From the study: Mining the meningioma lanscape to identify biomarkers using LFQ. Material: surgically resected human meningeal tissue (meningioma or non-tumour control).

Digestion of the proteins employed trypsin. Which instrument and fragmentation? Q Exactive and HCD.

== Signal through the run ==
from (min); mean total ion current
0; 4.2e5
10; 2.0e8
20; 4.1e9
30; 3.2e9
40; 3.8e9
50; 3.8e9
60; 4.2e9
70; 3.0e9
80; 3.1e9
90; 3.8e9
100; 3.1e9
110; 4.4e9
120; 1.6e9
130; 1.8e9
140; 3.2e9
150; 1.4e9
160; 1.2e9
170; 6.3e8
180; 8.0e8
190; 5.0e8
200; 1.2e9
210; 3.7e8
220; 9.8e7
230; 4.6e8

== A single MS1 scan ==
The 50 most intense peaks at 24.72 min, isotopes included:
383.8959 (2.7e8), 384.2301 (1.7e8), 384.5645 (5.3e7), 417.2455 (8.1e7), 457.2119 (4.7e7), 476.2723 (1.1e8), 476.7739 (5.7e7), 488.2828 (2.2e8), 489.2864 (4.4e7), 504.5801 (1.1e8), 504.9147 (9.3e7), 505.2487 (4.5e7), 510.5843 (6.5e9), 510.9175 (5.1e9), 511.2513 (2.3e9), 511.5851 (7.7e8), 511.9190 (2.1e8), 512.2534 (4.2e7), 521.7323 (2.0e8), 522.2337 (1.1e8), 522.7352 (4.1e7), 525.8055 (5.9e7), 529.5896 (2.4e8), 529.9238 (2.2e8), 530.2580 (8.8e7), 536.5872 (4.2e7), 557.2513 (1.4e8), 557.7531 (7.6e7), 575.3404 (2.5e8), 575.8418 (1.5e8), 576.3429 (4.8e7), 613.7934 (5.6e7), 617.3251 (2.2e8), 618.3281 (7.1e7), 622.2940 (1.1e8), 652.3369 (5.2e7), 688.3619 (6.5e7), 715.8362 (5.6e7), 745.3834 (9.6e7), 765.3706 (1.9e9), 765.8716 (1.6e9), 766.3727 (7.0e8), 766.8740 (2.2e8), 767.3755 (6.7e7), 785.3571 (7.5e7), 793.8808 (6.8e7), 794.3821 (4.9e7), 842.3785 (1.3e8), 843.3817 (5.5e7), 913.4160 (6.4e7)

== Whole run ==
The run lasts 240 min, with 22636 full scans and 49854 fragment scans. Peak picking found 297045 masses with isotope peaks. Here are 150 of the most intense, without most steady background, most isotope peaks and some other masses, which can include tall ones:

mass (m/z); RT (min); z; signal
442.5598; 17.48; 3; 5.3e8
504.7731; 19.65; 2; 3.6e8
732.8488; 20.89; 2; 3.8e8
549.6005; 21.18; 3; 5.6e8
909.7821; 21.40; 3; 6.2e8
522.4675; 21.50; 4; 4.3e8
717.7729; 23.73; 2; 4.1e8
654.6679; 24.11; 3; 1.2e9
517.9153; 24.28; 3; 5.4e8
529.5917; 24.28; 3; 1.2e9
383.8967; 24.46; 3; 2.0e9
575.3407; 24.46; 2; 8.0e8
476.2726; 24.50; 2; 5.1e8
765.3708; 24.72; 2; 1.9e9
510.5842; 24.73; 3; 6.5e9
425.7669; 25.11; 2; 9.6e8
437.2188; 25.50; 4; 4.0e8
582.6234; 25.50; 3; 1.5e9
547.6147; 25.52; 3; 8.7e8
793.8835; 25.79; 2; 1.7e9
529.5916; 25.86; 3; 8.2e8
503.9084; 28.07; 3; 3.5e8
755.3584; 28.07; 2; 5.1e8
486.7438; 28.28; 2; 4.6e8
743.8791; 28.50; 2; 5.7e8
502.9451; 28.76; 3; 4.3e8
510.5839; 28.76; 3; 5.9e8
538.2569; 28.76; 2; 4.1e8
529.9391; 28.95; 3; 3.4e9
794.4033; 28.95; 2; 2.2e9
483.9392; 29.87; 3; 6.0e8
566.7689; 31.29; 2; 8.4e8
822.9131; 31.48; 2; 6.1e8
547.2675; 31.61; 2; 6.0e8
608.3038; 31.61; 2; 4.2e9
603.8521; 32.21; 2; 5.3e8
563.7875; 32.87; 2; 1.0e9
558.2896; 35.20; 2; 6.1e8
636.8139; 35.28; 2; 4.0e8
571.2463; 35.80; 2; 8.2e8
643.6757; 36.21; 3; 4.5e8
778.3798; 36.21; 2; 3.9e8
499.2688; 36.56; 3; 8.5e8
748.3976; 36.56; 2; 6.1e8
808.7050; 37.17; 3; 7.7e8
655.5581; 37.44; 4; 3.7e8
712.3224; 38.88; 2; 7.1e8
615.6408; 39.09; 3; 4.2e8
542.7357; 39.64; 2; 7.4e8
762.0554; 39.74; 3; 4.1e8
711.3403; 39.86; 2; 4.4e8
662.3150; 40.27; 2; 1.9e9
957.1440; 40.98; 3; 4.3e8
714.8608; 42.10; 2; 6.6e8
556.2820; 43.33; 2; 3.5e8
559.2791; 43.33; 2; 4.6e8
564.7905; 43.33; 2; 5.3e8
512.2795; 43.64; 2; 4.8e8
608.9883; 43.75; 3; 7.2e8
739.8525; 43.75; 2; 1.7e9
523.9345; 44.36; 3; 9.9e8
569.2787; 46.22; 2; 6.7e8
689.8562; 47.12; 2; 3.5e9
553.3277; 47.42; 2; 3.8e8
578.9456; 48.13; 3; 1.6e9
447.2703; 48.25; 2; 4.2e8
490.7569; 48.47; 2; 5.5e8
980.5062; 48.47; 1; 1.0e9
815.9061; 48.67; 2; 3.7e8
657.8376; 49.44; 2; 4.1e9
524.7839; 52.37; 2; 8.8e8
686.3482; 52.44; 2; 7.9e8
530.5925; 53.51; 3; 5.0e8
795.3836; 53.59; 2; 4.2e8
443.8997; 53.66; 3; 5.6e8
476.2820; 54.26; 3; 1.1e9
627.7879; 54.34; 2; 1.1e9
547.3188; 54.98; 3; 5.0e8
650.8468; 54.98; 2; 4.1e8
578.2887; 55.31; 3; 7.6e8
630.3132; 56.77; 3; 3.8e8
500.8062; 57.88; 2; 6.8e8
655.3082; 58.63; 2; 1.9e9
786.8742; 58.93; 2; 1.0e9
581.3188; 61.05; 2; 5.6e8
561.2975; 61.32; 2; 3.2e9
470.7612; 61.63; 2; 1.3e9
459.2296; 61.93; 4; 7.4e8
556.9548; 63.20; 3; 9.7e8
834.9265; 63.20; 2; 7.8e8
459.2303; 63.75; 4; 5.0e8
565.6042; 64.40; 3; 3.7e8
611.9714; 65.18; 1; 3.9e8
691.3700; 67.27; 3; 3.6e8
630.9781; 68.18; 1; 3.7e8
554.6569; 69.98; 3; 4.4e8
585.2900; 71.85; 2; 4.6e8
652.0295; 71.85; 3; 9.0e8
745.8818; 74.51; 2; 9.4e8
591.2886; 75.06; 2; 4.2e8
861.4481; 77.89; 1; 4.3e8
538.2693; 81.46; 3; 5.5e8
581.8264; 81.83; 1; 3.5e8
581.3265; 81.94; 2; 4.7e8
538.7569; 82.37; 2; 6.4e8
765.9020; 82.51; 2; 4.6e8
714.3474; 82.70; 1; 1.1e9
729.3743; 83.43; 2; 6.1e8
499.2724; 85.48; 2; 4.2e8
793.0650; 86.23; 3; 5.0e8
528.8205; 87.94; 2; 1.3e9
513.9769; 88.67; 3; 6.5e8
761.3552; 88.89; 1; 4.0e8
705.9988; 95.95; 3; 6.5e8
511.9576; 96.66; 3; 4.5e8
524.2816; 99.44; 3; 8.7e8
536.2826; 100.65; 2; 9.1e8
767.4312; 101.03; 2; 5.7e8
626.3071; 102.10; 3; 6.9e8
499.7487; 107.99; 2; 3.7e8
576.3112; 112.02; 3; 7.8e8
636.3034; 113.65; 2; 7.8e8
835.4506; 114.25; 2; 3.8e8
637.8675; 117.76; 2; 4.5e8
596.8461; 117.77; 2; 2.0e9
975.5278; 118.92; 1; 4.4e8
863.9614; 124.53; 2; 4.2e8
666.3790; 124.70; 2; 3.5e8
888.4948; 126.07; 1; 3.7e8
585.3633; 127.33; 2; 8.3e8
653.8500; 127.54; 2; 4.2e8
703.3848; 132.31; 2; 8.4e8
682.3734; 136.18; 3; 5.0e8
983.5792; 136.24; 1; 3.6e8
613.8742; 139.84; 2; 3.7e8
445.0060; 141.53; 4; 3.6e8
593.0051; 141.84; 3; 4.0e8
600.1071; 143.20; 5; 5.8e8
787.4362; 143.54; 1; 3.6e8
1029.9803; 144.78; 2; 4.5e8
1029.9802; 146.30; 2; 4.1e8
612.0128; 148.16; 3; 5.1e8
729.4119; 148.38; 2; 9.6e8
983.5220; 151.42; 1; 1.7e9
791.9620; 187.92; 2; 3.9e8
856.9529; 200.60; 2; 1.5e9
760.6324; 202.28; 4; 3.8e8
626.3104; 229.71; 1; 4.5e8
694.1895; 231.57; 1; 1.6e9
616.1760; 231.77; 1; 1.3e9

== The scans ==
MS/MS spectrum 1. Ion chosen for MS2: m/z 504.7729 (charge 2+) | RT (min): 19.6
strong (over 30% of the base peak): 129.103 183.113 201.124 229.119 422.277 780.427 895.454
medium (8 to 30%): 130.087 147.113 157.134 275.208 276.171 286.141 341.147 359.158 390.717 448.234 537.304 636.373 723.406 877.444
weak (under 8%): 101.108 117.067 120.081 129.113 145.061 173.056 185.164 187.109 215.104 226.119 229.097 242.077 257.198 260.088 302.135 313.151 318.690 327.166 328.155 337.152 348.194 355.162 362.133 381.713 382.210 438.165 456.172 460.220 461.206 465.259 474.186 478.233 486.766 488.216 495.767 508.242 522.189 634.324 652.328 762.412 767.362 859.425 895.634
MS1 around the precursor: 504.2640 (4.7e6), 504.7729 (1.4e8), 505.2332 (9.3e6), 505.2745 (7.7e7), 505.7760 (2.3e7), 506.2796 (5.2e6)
Top candidate: LDGSVDFKK [99%]
Source protein: Fibrinogen gamma chain (FGG, P02679)
Explained peaks:
147.113 y1
275.208 y2
422.277 y3
537.304 y4
636.373 y5
318.690 y5^2
723.406 y6
780.427 y7
390.717 y7^2
895.454 y8
448.234 y8^2
229.119 b2
286.141 b3
129.103 y1-H2O
130.087 y1-NH3
257.198 y2-H2O
762.412 y7-H2O
381.713 y7-H2O^2
877.444 y8-H2O
355.162 b4-H2O
201.124 a2
495.767 precursor-H2O^2
117.067 int. GS-CO
145.061 int. GS
173.056 int. DG
187.109 int. SV
215.104 int. VD
242.077 int. DGS-H2O
260.088 int. DGS
276.171 int. FK
302.135 int. SVD
359.158 int. DGSV
101.108 imm(K)
120.081 imm(F)

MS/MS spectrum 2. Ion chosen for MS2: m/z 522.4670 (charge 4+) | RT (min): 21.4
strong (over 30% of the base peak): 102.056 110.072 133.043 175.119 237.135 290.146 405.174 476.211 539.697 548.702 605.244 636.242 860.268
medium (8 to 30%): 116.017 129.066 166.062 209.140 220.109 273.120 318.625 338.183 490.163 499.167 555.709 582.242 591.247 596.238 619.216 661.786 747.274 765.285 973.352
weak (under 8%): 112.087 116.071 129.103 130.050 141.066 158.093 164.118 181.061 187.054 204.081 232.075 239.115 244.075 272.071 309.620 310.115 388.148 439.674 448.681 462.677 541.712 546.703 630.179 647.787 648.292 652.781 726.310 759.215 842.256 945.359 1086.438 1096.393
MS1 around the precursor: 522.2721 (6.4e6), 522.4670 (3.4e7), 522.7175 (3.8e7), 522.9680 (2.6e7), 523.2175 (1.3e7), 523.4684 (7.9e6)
Top candidate: VHTEC[+57.0215]C[+57.0215]HGDLLEC[+57.0215]ADDR [99%]
Source protein: Albumin (ALB, P02768)
Explained peaks:
175.119 y1
290.146 y2
405.174 y3
476.211 y4
636.242 y5
318.625 y5^2
765.285 y6
237.135 b2
338.183 b3
462.677 b7^2
1096.393 b9
548.702 b9^2
605.244 b10^2
661.786 b11^2
726.310 b12^2
158.093 y1-NH3
273.120 y2-NH3
388.148 y3-NH3
619.216 y5-NH3
309.620 y5-H2O^2
310.115 y5-NH3^2
747.274 y6-H2O
539.697 b9-H2O^2
596.238 b10-H2O^2
652.781 b11-H2O^2
209.140 a2
204.081 int. C[+57.0215]A-CO
232.075 int. C[+57.0215]A
239.115 int. HT
102.056 imm(E)
110.072 imm(H)
112.087 imm(R-NH3)
133.043 imm(C(cam))

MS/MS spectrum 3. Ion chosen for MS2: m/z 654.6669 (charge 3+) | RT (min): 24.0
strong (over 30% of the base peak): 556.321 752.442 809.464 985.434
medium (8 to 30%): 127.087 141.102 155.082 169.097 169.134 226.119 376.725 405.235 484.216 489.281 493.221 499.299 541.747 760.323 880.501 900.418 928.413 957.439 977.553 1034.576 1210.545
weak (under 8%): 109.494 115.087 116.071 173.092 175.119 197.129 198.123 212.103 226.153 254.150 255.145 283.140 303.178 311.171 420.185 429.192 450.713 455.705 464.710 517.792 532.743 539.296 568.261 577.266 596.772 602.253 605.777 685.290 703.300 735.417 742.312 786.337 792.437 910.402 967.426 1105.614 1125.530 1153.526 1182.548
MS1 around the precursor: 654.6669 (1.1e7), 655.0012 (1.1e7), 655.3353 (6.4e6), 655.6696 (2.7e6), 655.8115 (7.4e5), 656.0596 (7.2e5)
Top candidate: SGDRGETGPAGPAGPVGPVGAR [99%]
Source protein: Collagen alpha-1(I) chain (COL1A1, P02452)
Explained peaks:
175.119 y1
303.178 y3
499.299 y5
556.321 y6
752.442 y8
376.725 y8^2
809.464 y9
405.235 y9^2
880.501 y10
977.553 y11
489.281 y11^2
1034.576 y12
517.792 y12^2
1105.614 y13
602.253 b6
703.300 b7
760.323 b8
429.192 b9^2
928.413 b10
464.710 b10^2
985.434 b11
493.221 b11^2
541.747 b12^2
1153.526 b13
577.266 b13^2
1210.545 b14
605.777 b14^2
539.296 y6-NH3
735.417 y8-NH3
792.437 y9-NH3
685.290 b7-H2O
742.312 b8-H2O
420.185 b9-H2O^2
910.402 b10-H2O
455.705 b10-H2O^2
967.426 b11-H2O
484.216 b11-H2O^2
532.743 b12-H2O^2
568.261 b13-H2O^2
596.772 b14-H2O^2
900.418 a10
957.439 a11
1125.530 a13
1182.548 a14
127.087 int. GP-CO
141.102 int. PA-CO
155.082 int. GP
169.097 int. PA
169.134 int. PV-CO
197.129 int. PV
226.119 int. GPA
254.150 int. GPV
283.140 int. GPAG
311.171 int. GPVG

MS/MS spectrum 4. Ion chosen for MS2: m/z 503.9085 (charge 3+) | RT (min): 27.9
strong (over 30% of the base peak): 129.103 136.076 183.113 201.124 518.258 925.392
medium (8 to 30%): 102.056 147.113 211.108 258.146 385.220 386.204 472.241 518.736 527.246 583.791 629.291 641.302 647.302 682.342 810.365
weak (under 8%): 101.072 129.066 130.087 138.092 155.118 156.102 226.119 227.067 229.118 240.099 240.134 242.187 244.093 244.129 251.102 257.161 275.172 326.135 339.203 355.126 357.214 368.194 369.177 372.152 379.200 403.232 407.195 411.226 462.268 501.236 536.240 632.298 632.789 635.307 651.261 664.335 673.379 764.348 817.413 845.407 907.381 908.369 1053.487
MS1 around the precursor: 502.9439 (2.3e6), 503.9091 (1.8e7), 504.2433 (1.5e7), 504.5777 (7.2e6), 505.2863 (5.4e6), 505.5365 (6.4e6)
Top candidate: EVDLKDYEDQQK [99%]
Source protein: Fibrinogen alpha chain (FGA, P02671)
Explained peaks:
147.113 y1
275.172 y2
138.092 y2^2
403.232 y3
518.258 y4
647.302 y5
810.365 y6
925.392 y7
1053.487 y8
527.246 y8^2
583.791 y9^2
641.302 y10^2
229.118 b2
129.103 y1-H2O
130.087 y1-NH3
257.161 y2-H2O
258.146 y2-NH3
385.220 y3-H2O
386.204 y3-NH3
501.236 y4-NH3
629.291 y5-H2O
907.381 y7-H2O
908.369 y7-NH3
518.736 y8-NH3^2
632.298 y10-H2O^2
632.789 y10-NH3^2
211.108 b2-H2O
326.135 b3-H2O
682.342 b6-H2O
845.407 b7-H2O
102.056 a1
201.124 a2
242.187 int. LK
244.093 int. DQ
244.129 int. KD
357.214 int. DLK
372.152 int. DQQ
407.195 int. KDY
472.241 int. DLKD
536.240 int. KDYE
101.072 imm(Q)
136.076 imm(Y)

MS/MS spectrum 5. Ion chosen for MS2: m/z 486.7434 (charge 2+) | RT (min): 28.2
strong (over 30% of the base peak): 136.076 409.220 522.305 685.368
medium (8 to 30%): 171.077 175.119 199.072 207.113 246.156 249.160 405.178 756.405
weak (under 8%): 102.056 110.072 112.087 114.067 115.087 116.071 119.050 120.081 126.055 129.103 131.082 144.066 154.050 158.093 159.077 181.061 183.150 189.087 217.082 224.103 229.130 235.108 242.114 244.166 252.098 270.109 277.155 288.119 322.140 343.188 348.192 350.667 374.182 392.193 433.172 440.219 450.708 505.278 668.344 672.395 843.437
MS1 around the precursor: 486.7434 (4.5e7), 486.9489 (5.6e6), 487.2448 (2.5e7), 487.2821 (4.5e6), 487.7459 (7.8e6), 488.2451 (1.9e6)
Top candidate: ESAYLYAR [99%]
Source protein: Mimecan (OGN, P20774)
Explained peaks:
175.119 y1
246.156 y2
409.220 y3
522.305 y4
685.368 y5
343.188 y5^2
756.405 y6
843.437 y7
217.082 b2
288.119 b3
158.093 y1-NH3
229.130 y2-NH3
392.193 y3-NH3
505.278 y4-NH3
668.344 y5-NH3
199.072 b2-H2O
270.109 b3-H2O
433.172 b4-H2O
102.056 a1
189.087 a2
131.082 int. SA-CO
159.077 int. SA
207.113 int. AY-CO
235.108 int. AY
249.160 int. YL-CO
277.155 int. YL
322.140 int. SAY
348.192 int. AYL
440.219 int. YLY
112.087 imm(R-NH3)
136.076 imm(Y)

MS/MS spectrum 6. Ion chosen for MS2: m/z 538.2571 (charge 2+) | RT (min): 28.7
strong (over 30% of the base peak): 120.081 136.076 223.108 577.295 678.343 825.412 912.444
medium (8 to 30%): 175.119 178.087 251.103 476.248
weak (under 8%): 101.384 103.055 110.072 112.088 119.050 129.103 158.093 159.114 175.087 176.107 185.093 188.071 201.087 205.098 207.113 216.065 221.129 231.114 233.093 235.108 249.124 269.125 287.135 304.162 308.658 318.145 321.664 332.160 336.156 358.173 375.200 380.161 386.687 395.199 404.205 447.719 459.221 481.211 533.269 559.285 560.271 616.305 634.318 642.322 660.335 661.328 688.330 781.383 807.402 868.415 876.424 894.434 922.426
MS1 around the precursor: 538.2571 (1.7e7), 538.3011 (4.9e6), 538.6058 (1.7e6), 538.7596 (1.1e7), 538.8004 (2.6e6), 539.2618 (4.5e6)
Top candidate: YSFTTTAER [99%]
Source protein: Actin, cytoplasmic 2 (ACTG1, P63261) (or a close relative)
Explained peaks:
175.119 y1
304.162 y2
375.200 y3
476.248 y4
577.295 y5
678.343 y6
825.412 y7
912.444 y8
251.103 b2
158.093 y1-NH3
287.135 y2-NH3
358.173 y3-NH3
459.221 y4-NH3
559.285 y5-H2O
560.271 y5-NH3
660.335 y6-H2O
807.402 y7-H2O
404.205 y7-H2O^2
894.434 y8-H2O
447.719 y8-H2O^2
233.093 b2-H2O
380.161 b3-H2O
481.211 b4-H2O
223.108 a2
201.087 int. AE
207.113 int. SF-CO
221.129 int. FT-CO
231.114 int. FT-H2O
235.108 int. SF
249.124 int. FT
318.145 int. SFT-H2O
336.156 int. SFT
112.088 imm(R-NH3)
120.081 imm(F)
136.076 imm(Y)

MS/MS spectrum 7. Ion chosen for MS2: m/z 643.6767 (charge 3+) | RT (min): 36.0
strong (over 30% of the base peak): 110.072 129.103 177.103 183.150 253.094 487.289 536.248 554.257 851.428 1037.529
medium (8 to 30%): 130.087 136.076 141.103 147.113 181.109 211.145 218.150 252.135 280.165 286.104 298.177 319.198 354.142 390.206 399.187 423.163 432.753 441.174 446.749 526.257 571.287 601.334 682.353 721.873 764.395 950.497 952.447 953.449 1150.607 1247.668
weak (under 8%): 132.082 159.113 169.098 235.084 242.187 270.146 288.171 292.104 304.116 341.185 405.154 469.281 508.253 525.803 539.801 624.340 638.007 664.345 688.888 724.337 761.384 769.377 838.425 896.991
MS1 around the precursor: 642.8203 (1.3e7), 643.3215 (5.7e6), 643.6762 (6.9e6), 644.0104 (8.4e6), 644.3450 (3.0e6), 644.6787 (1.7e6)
Top candidate: HDTSLKPISVSYNPATAK [99%]
Source protein: Carbonic anhydrase 1 (CA1, P00915)
Explained peaks:
147.113 y1
218.150 y2
319.198 y3
487.289 y5
601.334 y6
764.395 y7
851.428 y8
950.497 y9
1037.529 y10
1150.607 y11
1247.668 y12
624.340 y12^2
253.094 b2
354.142 b3
441.174 b4
554.257 b5
682.353 b6
390.206 b7^2
446.749 b8^2
539.801 b10^2
721.873 b13^2
129.103 y1-H2O
130.087 y1-NH3
469.281 y5-H2O
235.084 b2-H2O
423.163 b4-H2O
536.248 b5-H2O
664.345 b6-H2O
141.103 int. PA-CO
169.098 int. PA
183.150 int. PI-CO
211.145 int. PI
242.187 int. LK
252.135 int. PAT-H2O
270.146 int. PAT
280.165 int. PIS-H2O
286.104 int. DTS-H2O
298.177 int. PIS
304.116 int. DTS
341.185 int. PATA
110.072 imm(H)
136.076 imm(Y)

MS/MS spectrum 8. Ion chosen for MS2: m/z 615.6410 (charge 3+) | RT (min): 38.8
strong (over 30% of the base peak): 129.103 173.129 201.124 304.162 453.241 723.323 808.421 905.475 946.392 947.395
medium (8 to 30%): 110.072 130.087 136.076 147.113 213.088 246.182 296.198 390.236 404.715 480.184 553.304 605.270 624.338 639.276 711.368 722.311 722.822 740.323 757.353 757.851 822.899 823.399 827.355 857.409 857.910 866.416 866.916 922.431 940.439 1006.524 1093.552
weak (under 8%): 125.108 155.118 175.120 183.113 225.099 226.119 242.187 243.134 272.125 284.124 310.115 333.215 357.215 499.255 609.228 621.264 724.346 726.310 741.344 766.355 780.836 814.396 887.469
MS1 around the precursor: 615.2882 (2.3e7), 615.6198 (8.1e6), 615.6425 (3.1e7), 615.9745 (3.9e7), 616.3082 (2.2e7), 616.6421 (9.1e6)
Top candidate: LSLEGDHSTPPSAYGSVK [99%]
Source protein: Annexin A2 (ANXA2, P07355) (or a close relative)
Explained peaks:
147.113 y1
246.182 y2
333.215 y3
390.236 y4
553.304 y5
624.338 y6
711.368 y7
808.421 y8
404.715 y8^2
905.475 y9
453.241 y9^2
1006.524 y10
1093.552 y11
766.355 y15^2
822.899 y16^2
866.416 y17^2
201.124 b2
940.439 b9
129.103 y1-H2O
130.087 y1-NH3
304.162 y6-NH3^2
887.469 y9-H2O
757.353 y15-H2O^2
757.851 y15-NH3^2
857.409 y17-H2O^2
857.910 y17-NH3^2
183.113 b2-H2O
296.198 b3-H2O
922.431 b9-H2O
173.129 a2
225.099 int. HS
243.134 int. LE
310.115 int. GDH
110.072 imm(H)
136.076 imm(Y)
823.399 y16^2+i
866.916 y17^2+i

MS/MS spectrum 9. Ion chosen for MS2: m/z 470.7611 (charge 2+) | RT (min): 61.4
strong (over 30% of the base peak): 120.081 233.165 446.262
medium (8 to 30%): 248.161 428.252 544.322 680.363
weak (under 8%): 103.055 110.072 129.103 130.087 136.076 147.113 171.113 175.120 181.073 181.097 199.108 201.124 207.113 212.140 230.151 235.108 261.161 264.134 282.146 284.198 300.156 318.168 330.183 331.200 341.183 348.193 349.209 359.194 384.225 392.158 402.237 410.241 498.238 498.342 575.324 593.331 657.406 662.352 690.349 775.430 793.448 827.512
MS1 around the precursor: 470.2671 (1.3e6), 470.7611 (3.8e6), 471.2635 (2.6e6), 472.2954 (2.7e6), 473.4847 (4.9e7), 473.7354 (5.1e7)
Top candidate: FLSFPTTK [99%]
Source protein: Hemoglobin subunit alpha (HBA1, P69905) (or a close relative)
Explained peaks:
147.113 y1
248.161 y2
349.209 y3
446.262 y4
593.331 y5
680.363 y6
793.448 y7
261.161 b2
348.193 b3
129.103 y1-H2O
130.087 y1-NH3
230.151 y2-H2O
331.200 y3-H2O
428.252 y4-H2O
575.324 y5-H2O
662.352 y6-H2O
775.430 y7-H2O
330.183 b3-H2O
233.165 a2
171.113 int. PT-CO
181.097 int. PT-H2O
199.108 int. PT
201.124 int. LS
207.113 int. SF-CO
235.108 int. SF
282.146 int. PTT-H2O
300.156 int. PTT
120.081 imm(F)

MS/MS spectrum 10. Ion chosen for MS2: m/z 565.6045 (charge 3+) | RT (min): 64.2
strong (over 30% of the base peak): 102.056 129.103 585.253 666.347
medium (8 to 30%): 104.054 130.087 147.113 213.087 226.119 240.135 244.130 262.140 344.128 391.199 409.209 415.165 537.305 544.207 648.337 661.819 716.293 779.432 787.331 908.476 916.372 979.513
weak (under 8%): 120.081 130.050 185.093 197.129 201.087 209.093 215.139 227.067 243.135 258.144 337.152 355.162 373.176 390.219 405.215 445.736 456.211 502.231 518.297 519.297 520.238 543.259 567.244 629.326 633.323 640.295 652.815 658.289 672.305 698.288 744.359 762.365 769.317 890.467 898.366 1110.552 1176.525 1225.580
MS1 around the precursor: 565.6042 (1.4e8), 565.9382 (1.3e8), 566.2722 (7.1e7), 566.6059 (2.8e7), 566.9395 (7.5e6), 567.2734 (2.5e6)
Top candidate: [+42.0106]-SDKPDMAEIEKFDK [99%]
Source protein: Thymosin beta-4 (TMSB4X, P62328)
Explained peaks:
147.113 y1
262.140 y2
409.209 y3
537.305 y4
666.347 y5
779.432 y6
390.219 y6^2
908.476 y7
979.513 y8
1110.552 y9
1225.580 y10
661.819 y11^2
130.050 b1
373.176 b3
585.253 b5
716.293 b6
787.331 b7
916.372 b8
129.103 y1-H2O
130.087 y1-NH3
244.130 y2-H2O
391.199 y3-H2O
519.297 y4-H2O
648.337 y5-H2O
890.467 y7-H2O
445.736 y7-H2O^2
652.815 y11-H2O^2
227.067 b2-H2O
355.162 b3-H2O
567.244 b5-H2O
698.288 b6-H2O
769.317 b7-H2O
898.366 b8-H2O
102.056 a1
185.093 int. PD-CO
201.087 int. AE
213.087 int. PD
215.139 int. EI-CO
240.135 int. EK-H2O
243.135 int. EI
258.144 int. EK
344.128 int. PDM
405.215 int. EKF
415.165 int. PDMA
456.211 int. DKPD
518.297 int. IEKF
520.238 int. EKFD
544.207 int. PDMAE
104.054 imm(M)
120.081 imm(F)

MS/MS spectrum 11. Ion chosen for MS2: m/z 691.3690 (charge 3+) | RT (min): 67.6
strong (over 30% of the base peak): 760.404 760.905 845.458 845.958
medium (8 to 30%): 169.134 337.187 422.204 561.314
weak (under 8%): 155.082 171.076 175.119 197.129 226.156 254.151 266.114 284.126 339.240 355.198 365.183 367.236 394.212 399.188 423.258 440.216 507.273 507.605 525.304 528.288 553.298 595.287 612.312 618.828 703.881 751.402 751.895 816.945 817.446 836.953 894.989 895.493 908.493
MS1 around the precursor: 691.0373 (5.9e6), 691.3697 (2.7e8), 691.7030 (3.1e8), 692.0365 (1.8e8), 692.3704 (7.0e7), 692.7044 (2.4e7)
Top candidate: EGPVGLP[+15.9949]GIDGRP[+15.9949]GPIGPAGAR [35%]
Source protein: Collagen alpha-2(I) chain (COL1A2, P08123), if the peptide is right
Explained peaks:
175.119 y1
528.288 y6
908.493 y10
561.314 y12^2
618.828 y13^2
703.881 y15^2
760.404 y16^2
816.945 y17^2
845.458 y18^2
894.989 y19^2
284.126 b3
440.216 b5
553.298 b6
751.402 y16-H2O^2
751.895 y16-NH3^2
836.953 y18-NH3^2
266.114 b3-H2O
365.183 b4-H2O
422.204 b5-H2O
525.304 a6
155.082 int. GP
169.134 int. PV-CO
171.076 int. P[+15.9949]G
197.129 int. PV
254.151 int. GPV
367.236 int. PVGL
399.188 int. P[+15.9949]GID
612.312 int. P[+15.9949]GIDGR
760.905 y16^2+i
817.446 y17^2+i
845.958 y18^2+i
895.493 y19^2+i

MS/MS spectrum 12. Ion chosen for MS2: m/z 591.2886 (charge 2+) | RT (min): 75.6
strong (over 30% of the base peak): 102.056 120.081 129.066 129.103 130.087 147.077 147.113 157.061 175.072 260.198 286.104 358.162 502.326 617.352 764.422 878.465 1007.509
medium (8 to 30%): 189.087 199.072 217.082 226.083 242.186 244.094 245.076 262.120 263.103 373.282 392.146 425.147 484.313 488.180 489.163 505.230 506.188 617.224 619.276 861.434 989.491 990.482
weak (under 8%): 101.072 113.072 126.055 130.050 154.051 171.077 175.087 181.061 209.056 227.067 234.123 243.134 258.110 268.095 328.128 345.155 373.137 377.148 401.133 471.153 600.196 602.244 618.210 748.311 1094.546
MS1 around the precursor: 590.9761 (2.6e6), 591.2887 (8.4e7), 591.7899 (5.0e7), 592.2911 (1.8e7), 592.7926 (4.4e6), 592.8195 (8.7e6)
Top candidate: SSENFDELLK [99%]
Source protein: Cellular retinoic acid-binding protein 1 (CRABP1, P29762)
Explained peaks:
147.113 y1
260.198 y2
373.282 y3
502.326 y4
617.352 y5
764.422 y6
878.465 y7
1007.509 y8
1094.546 y9
175.072 b2
129.103 y1-H2O
130.087 y1-NH3
242.186 y2-H2O
484.313 y4-H2O
861.434 y7-NH3
989.491 y8-H2O
990.482 y8-NH3
157.061 b2-H2O
286.104 b3-H2O
401.133 b4-NH3
147.077 a2
189.087 int. SE-CO
199.072 int. SE-H2O
217.082 int. SE
226.083 int. EN-H2O
227.067 int. DE-H2O
234.123 int. NF-CO
243.134 int. EL
244.094 int. EN
245.076 int. DE
262.120 int. NF
263.103 int. FD
358.162 int. DEL
377.148 int. NFD
392.146 int. FDE
505.230 int. FDEL
506.188 int. ENFD
102.056 imm(E)
120.081 imm(F)

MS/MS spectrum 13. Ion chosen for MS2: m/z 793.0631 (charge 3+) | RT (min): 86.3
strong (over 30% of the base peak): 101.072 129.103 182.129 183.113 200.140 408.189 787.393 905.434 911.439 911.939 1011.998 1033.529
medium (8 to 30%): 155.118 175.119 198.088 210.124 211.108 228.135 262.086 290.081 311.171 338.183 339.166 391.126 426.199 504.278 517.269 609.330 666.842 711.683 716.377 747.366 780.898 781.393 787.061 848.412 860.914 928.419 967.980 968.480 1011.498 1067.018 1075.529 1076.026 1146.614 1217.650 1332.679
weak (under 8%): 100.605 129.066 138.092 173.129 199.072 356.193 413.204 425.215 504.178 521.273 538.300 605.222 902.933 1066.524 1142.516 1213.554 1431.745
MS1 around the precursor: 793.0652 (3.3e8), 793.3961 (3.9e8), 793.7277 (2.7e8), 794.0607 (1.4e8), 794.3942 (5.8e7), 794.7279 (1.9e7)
Top candidate: QVQSLTC[+57.0215]EVDALKGTNESLER [99%]
Source protein: Vimentin (VIM, P08670)
Explained peaks:
175.119 y1
504.278 y4
747.366 y6
848.412 y7
905.434 y8
1033.529 y9
517.269 y9^2
1146.614 y10
1217.650 y11
609.330 y11^2
1332.679 y12
666.842 y12^2
1431.745 y13
716.377 y13^2
780.898 y14^2
860.914 y15^2
911.439 y16^2
967.980 y17^2
1011.498 y18^2
1075.529 y19^2
228.135 b2
356.193 b3
902.933 y16-NH3^2
1066.524 y19-H2O^2
1067.018 y19-NH3^2
210.124 b2-H2O
211.108 b2-NH3
338.183 b3-H2O
339.166 b3-NH3
425.215 b4-H2O
426.199 b4-NH3
538.300 b5-H2O
928.419 b8-H2O
1142.516 b10-H2O
1213.554 b11-H2O
101.072 a1
200.140 a2
787.061 precursor-H2O^3
787.393 precursor-NH3^3
262.086 int. TC[+57.0215]
290.081 int. C[+57.0215]E
391.126 int. TC[+57.0215]E
504.178 int. C[+57.0215]EVD
781.393 y14^2+i
911.939 y16^2+i
968.480 y17^2+i
1011.998 y18^2+i
1076.026 y19^2+i

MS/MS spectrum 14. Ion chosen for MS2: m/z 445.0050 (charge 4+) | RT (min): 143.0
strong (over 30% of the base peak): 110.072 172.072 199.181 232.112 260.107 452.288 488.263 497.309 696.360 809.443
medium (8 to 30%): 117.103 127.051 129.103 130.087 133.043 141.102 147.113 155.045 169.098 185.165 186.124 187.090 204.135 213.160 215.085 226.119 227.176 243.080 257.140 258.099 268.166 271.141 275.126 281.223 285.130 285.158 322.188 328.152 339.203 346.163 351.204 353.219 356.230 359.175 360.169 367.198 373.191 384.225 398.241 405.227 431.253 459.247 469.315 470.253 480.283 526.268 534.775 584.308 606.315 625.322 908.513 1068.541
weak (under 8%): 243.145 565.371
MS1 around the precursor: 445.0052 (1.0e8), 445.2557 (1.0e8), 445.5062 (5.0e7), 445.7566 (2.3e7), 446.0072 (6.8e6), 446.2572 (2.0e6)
Top candidate: LLGNVLVC[+57.0215]VLAHHFGK [99%]
Source protein: Hemoglobin subunit beta (HBB, P68871) (or a close relative)
Explained peaks:
147.113 y1
204.135 y2
351.204 y3
488.263 y4
625.322 y5
696.360 y6
809.443 y7
405.227 y7^2
908.513 y8
1068.541 y9
534.775 y9^2
584.308 y10^2
227.176 b2
398.241 b4
497.309 b5
129.103 y1-H2O
130.087 y1-NH3
186.124 y2-H2O
470.253 y4-H2O
480.283 b5-NH3
199.181 a2
469.315 a5
271.141 int. GNV
285.158 int. LGN
322.188 int. LAH
346.163 int. AHH
359.175 int. VC[+57.0215]V
373.191 int. LVC[+57.0215]
384.225 int. LGNV
459.247 int. LAHH
110.072 imm(H)
133.043 imm(C(cam))

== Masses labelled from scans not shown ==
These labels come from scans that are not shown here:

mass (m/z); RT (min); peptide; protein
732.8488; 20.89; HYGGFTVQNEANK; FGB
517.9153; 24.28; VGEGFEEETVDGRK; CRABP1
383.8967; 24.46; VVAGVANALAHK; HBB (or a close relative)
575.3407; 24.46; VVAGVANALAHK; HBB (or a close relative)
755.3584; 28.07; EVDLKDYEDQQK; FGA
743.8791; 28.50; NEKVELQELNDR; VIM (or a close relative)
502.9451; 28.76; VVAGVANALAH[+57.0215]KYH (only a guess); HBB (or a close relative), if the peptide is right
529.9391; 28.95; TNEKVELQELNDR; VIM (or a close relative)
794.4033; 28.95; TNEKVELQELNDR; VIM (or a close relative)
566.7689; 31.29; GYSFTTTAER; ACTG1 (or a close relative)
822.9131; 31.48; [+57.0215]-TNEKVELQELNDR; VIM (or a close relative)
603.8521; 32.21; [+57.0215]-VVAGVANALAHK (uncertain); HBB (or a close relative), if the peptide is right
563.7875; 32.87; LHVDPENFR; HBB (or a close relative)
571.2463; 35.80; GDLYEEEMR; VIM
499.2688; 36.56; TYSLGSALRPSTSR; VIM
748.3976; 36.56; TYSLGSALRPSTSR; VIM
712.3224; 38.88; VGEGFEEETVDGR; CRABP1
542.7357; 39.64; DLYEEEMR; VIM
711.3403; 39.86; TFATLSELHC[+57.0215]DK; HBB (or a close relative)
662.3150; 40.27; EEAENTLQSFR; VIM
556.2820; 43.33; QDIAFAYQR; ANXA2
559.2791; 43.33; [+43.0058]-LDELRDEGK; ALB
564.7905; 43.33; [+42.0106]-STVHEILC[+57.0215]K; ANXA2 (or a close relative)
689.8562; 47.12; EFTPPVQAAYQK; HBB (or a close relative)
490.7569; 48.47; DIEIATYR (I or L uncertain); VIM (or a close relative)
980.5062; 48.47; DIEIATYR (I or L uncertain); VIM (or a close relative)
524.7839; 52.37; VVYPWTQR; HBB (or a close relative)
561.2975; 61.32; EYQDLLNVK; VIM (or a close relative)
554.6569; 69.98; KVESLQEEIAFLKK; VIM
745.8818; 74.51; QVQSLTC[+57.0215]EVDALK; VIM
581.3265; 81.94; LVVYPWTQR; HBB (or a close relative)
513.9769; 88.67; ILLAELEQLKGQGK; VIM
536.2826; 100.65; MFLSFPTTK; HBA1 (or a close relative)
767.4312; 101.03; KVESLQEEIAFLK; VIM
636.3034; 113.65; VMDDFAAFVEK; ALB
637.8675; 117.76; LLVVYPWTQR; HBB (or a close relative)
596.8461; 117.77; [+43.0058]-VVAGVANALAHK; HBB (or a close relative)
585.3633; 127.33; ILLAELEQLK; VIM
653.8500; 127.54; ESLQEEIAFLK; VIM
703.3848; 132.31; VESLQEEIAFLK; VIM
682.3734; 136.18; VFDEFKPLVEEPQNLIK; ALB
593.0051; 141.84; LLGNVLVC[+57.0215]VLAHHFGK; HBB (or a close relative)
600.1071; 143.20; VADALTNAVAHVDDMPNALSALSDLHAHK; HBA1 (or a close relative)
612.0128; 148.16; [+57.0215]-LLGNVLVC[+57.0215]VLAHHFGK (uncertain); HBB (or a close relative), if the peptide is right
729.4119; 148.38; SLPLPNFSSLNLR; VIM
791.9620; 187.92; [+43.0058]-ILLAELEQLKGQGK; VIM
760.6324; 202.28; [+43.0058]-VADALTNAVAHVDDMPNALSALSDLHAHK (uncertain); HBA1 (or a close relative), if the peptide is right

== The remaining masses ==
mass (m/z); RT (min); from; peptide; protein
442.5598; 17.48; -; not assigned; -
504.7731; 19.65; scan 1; LDGSVDFKK; FGG
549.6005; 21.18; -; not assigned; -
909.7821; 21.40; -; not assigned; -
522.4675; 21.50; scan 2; VHTEC[+57.0215]C[+57.0215]HGDLLEC[+57.0215]ADDR; ALB
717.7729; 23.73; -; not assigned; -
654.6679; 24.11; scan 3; SGDRGETGPAGPAGPVGPVGAR; COL1A1
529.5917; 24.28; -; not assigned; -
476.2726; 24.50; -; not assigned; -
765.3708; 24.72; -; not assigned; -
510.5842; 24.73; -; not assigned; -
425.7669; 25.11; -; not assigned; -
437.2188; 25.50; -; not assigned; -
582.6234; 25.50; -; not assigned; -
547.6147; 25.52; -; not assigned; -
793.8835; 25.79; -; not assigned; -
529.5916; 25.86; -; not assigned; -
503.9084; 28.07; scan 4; EVDLKDYEDQQK; FGA
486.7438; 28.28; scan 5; ESAYLYAR; OGN
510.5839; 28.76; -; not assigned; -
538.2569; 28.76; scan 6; YSFTTTAER; ACTG1 (or a close relative)
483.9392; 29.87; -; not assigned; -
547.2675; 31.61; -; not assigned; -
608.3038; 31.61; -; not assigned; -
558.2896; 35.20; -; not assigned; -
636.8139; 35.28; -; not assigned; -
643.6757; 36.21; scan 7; HDTSLKPISVSYNPATAK; CA1
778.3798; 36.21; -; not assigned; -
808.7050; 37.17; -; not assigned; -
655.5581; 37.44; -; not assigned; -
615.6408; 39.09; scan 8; LSLEGDHSTPPSAYGSVK; ANXA2 (or a close relative)
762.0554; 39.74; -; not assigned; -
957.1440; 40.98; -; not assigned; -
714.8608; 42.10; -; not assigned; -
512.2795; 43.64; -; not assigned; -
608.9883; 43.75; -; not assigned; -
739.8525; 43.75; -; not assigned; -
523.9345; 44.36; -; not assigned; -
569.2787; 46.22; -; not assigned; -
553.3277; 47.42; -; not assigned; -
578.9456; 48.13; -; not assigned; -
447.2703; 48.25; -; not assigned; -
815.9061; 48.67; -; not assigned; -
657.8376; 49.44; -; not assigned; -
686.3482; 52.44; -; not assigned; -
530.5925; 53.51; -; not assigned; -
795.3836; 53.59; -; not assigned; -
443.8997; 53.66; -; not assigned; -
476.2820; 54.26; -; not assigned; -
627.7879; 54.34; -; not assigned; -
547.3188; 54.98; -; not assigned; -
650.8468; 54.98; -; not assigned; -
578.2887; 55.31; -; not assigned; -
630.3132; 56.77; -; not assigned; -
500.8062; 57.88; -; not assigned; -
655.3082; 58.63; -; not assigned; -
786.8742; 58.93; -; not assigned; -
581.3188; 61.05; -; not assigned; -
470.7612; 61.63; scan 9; FLSFPTTK; HBA1 (or a close relative)
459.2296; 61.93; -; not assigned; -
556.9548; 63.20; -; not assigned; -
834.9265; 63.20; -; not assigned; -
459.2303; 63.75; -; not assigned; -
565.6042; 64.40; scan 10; [+42.0106]-SDKPDMAEIEKFDK; TMSB4X
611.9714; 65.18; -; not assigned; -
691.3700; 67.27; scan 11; EGPVGLP[+15.9949]GIDGRP[+15.9949]GPIGPAGAR (only a guess); COL1A2, if the peptide is right
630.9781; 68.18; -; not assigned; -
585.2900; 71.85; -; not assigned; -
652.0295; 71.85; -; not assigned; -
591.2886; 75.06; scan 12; SSENFDELLK; CRABP1
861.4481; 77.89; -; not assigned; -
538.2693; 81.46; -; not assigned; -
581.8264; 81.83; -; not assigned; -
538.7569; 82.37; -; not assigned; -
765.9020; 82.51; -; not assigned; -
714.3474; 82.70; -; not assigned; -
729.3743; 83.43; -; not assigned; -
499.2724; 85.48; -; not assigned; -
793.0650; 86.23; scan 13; QVQSLTC[+57.0215]EVDALKGTNESLER; VIM
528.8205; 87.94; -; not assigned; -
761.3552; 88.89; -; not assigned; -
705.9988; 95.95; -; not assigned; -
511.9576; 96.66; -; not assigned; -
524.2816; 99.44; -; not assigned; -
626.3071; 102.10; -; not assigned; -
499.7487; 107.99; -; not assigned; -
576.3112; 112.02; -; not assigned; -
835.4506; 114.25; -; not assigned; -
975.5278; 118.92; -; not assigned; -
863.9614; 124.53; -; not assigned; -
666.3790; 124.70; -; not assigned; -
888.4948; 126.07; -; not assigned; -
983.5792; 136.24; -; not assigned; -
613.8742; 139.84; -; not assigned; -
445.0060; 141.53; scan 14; LLGNVLVC[+57.0215]VLAHHFGK; HBB (or a close relative)
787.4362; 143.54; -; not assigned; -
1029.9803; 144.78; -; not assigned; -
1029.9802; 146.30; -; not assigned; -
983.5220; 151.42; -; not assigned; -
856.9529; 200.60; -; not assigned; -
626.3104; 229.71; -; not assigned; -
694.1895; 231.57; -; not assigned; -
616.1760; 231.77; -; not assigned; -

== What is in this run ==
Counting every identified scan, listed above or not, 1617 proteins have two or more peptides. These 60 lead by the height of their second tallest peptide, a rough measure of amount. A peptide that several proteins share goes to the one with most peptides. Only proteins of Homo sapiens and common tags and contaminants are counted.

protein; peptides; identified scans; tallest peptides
Hemoglobin subunit beta (HBB, P68871); 52; 377; 3.6e9 3.5e9 2.4e9
Vimentin (VIM, P08670); 140; 767; 3.4e9 3.2e9 1.9e9
Hemoglobin subunit alpha (HBA1, P69905); 63; 312; 5.3e9 1.3e9 9.1e8
Albumin (ALB, P02768); 116; 344; 7.9e8 7.8e8 6.8e8
Actin, cytoplasmic 2 (ACTG1, P63261); 45; 163; 8.4e8 6.6e8 6.6e8
Cellular retinoic acid-binding protein 1 (CRABP1, P29762); 22; 95; 7.1e8 5.4e8 4.2e8
Annexin A2 (ANXA2, P07355); 57; 159; 5.3e8 4.2e8 3.5e8
Collagen alpha-2(I) chain (COL1A2, P08123); 29; 60; 3.6e8 3.4e8 2.9e8
Hemoglobin subunit delta (HBD, P02042); 16; 60; 3.8e8 3.4e8 3.0e8
Fibrinogen gamma chain (FGG, P02679); 42; 128; 3.6e8 3.3e8 2.4e8
Histone H2B type 1-D (H2BC5, P58876) (or a close relative); 2; 5; 5.8e8 3.3e8
Glyceraldehyde-3-phosphate dehydrogenase (GAPDH, P04406); 37; 76; 4.2e8 3.1e8 1.5e8
Collagen alpha-1(I) chain (COL1A1, P02452); 33; 75; 1.2e9 3.0e8 2.8e8
Histone H2AX (H2AX, P16104) (or a close relative); 23; 53; 8.3e8 2.5e8 1.1e8
Fibrinogen beta chain (FGB, P02675); 62; 152; 3.8e8 2.2e8 1.5e8
Collagen alpha-3(VI) chain (COL6A3, P12111); 150; 280; 2.1e8 2.0e8 1.3e8
Carbonic anhydrase 1 (CA1, P00915); 17; 45; 4.5e8 1.9e8 1.7e8
Mimecan (OGN, P20774); 28; 70; 4.6e8 1.8e8 6.8e7
L-lactate dehydrogenase A chain (LDHA, P00338); 22; 36; 1.9e8 1.7e8 7.3e7
Prelamin-A/C (LMNA, P02545); 61; 95; 1.8e8 1.5e8 1.1e8
Annexin A5 (ANXA5, P08758); 36; 72; 2.3e8 1.5e8 1.2e8
Histone H2B type 3-B (H2BC26, Q8N257) (or a close relative); 14; 30; 2.0e8 1.5e8 8.7e7
Neuroblast differentiation-associated protein AHNAK (AHNAK, Q09666); 244; 353; 2.2e8 1.4e8 1.3e8
Biglycan (BGN, P21810); 29; 71; 2.1e8 1.4e8 1.3e8
Peptidyl-prolyl cis-trans isomerase A (PPIA, P62937); 23; 55; 2.8e8 1.4e8 1.1e8
Galectin-1 (LGALS1, P09382); 13; 49; 2.9e8 1.4e8 1.3e8
Immunoglobulin kappa light chain (P0DOX7); 13; 46; 2.2e8 1.4e8 1.2e8
Prolargin (PRELP, P51888); 27; 56; 1.5e8 1.3e8 9.3e7
Collagen alpha-2(VI) chain (COL6A2, P12110); 22; 45; 1.3e8 1.3e8 5.3e7
Heat shock protein HSP 90-alpha (HSP90AA1, P07900); 35; 47; 1.3e8 1.2e8 8.6e7
Histone H4 (H4C1, P62805); 26; 43; 2.3e8 1.2e8 1.2e8
Peroxiredoxin-1 (PRDX1, Q06830); 19; 31; 1.8e8 1.2e8 4.4e7
Thymosin beta-4 (TMSB4X, P62328); 5; 11; 3.7e8 1.2e8 4.2e7
Fibrinogen alpha chain (FGA, P02671); 32; 79; 5.1e8 1.1e8 9.6e7
Triosephosphate isomerase (TPI1, P60174); 23; 49; 1.6e8 1.1e8 1.0e8
Myosin light polypeptide 6 (MYL6, P60660); 10; 17; 2.8e8 1.0e8 7.1e7
Pyruvate kinase PKM (PKM, P14618); 45; 91; 1.2e8 9.9e7 7.8e7
Profilin-1 (PFN1, P07737); 19; 41; 9.9e7 9.3e7 6.6e7
Myosin-9 (MYH9, P35579); 102; 153; 1.4e8 9.0e7 6.7e7
Immunoglobulin gamma-1 heavy chain (P0DOX5); 28; 72; 1.4e8 8.6e7 6.6e7
Endoplasmic reticulum chaperone BiP (HSPA5, P11021); 36; 62; 1.2e8 8.4e7 7.9e7
Tubulin beta chain (TUBB, P07437); 42; 88; 1.7e8 8.3e7 7.6e7
Serotransferrin (TF, P02787); 51; 86; 1.2e8 8.2e7 7.6e7
Calreticulin (CALR, P27797); 17; 30; 8.8e7 8.1e7 4.7e7
Caveolae-associated protein 1 (CAVIN1, Q6NZI2); 15; 28; 9.6e7 7.9e7 3.4e7
Fibrillin-1 (FBN1, P35555); 97; 167; 1.1e8 7.7e7 6.6e7
Transitional endoplasmic reticulum ATPase (VCP, P55072); 39; 61; 7.9e7 7.5e7 4.4e7
Tubulin alpha-1A chain (TUBA1A, Q71U36) (or a close relative); 41; 85; 1.8e8 7.4e7 5.9e7
Alpha-enolase (ENO1, P06733); 37; 72; 9.6e7 7.3e7 5.6e7
Spectrin alpha chain, non-erythrocytic 1 (SPTAN1, Q13813); 133; 211; 1.2e8 7.2e7 5.8e7
Gelsolin (GSN, P06396); 42; 78; 2.2e8 7.2e7 5.6e7
Collagen alpha-1(VI) chain (COL6A1, P12109); 38; 81; 9.4e7 7.0e7 6.5e7
Apolipoprotein A-I (APOA1, P02647); 28; 54; 1.5e8 6.9e7 6.1e7
Heat shock cognate 71 kDa protein (HSPA8, P11142); 47; 78; 2.1e8 6.6e7 6.3e7
Tropomyosin alpha-4 chain (TPM4, P67936); 27; 51; 8.9e7 6.4e7 6.1e7
Prostaglandin-H2 D-isomerase (PTGDS, P41222); 10; 14; 7.5e7 6.4e7 1.8e7
Plectin (PLEC, Q15149); 178; 212; 6.4e7 6.2e7 4.9e7
Moesin (MSN, P26038); 17; 22; 1.0e8 6.2e7 2.4e7
14-3-3 protein zeta/delta (YWHAZ, P63104); 13; 28; 2.2e8 6.0e7 5.8e7
Macrophage migration inhibitory factor (MIF, P14174); 3; 6; 1.4e8 6.0e7 8.5e6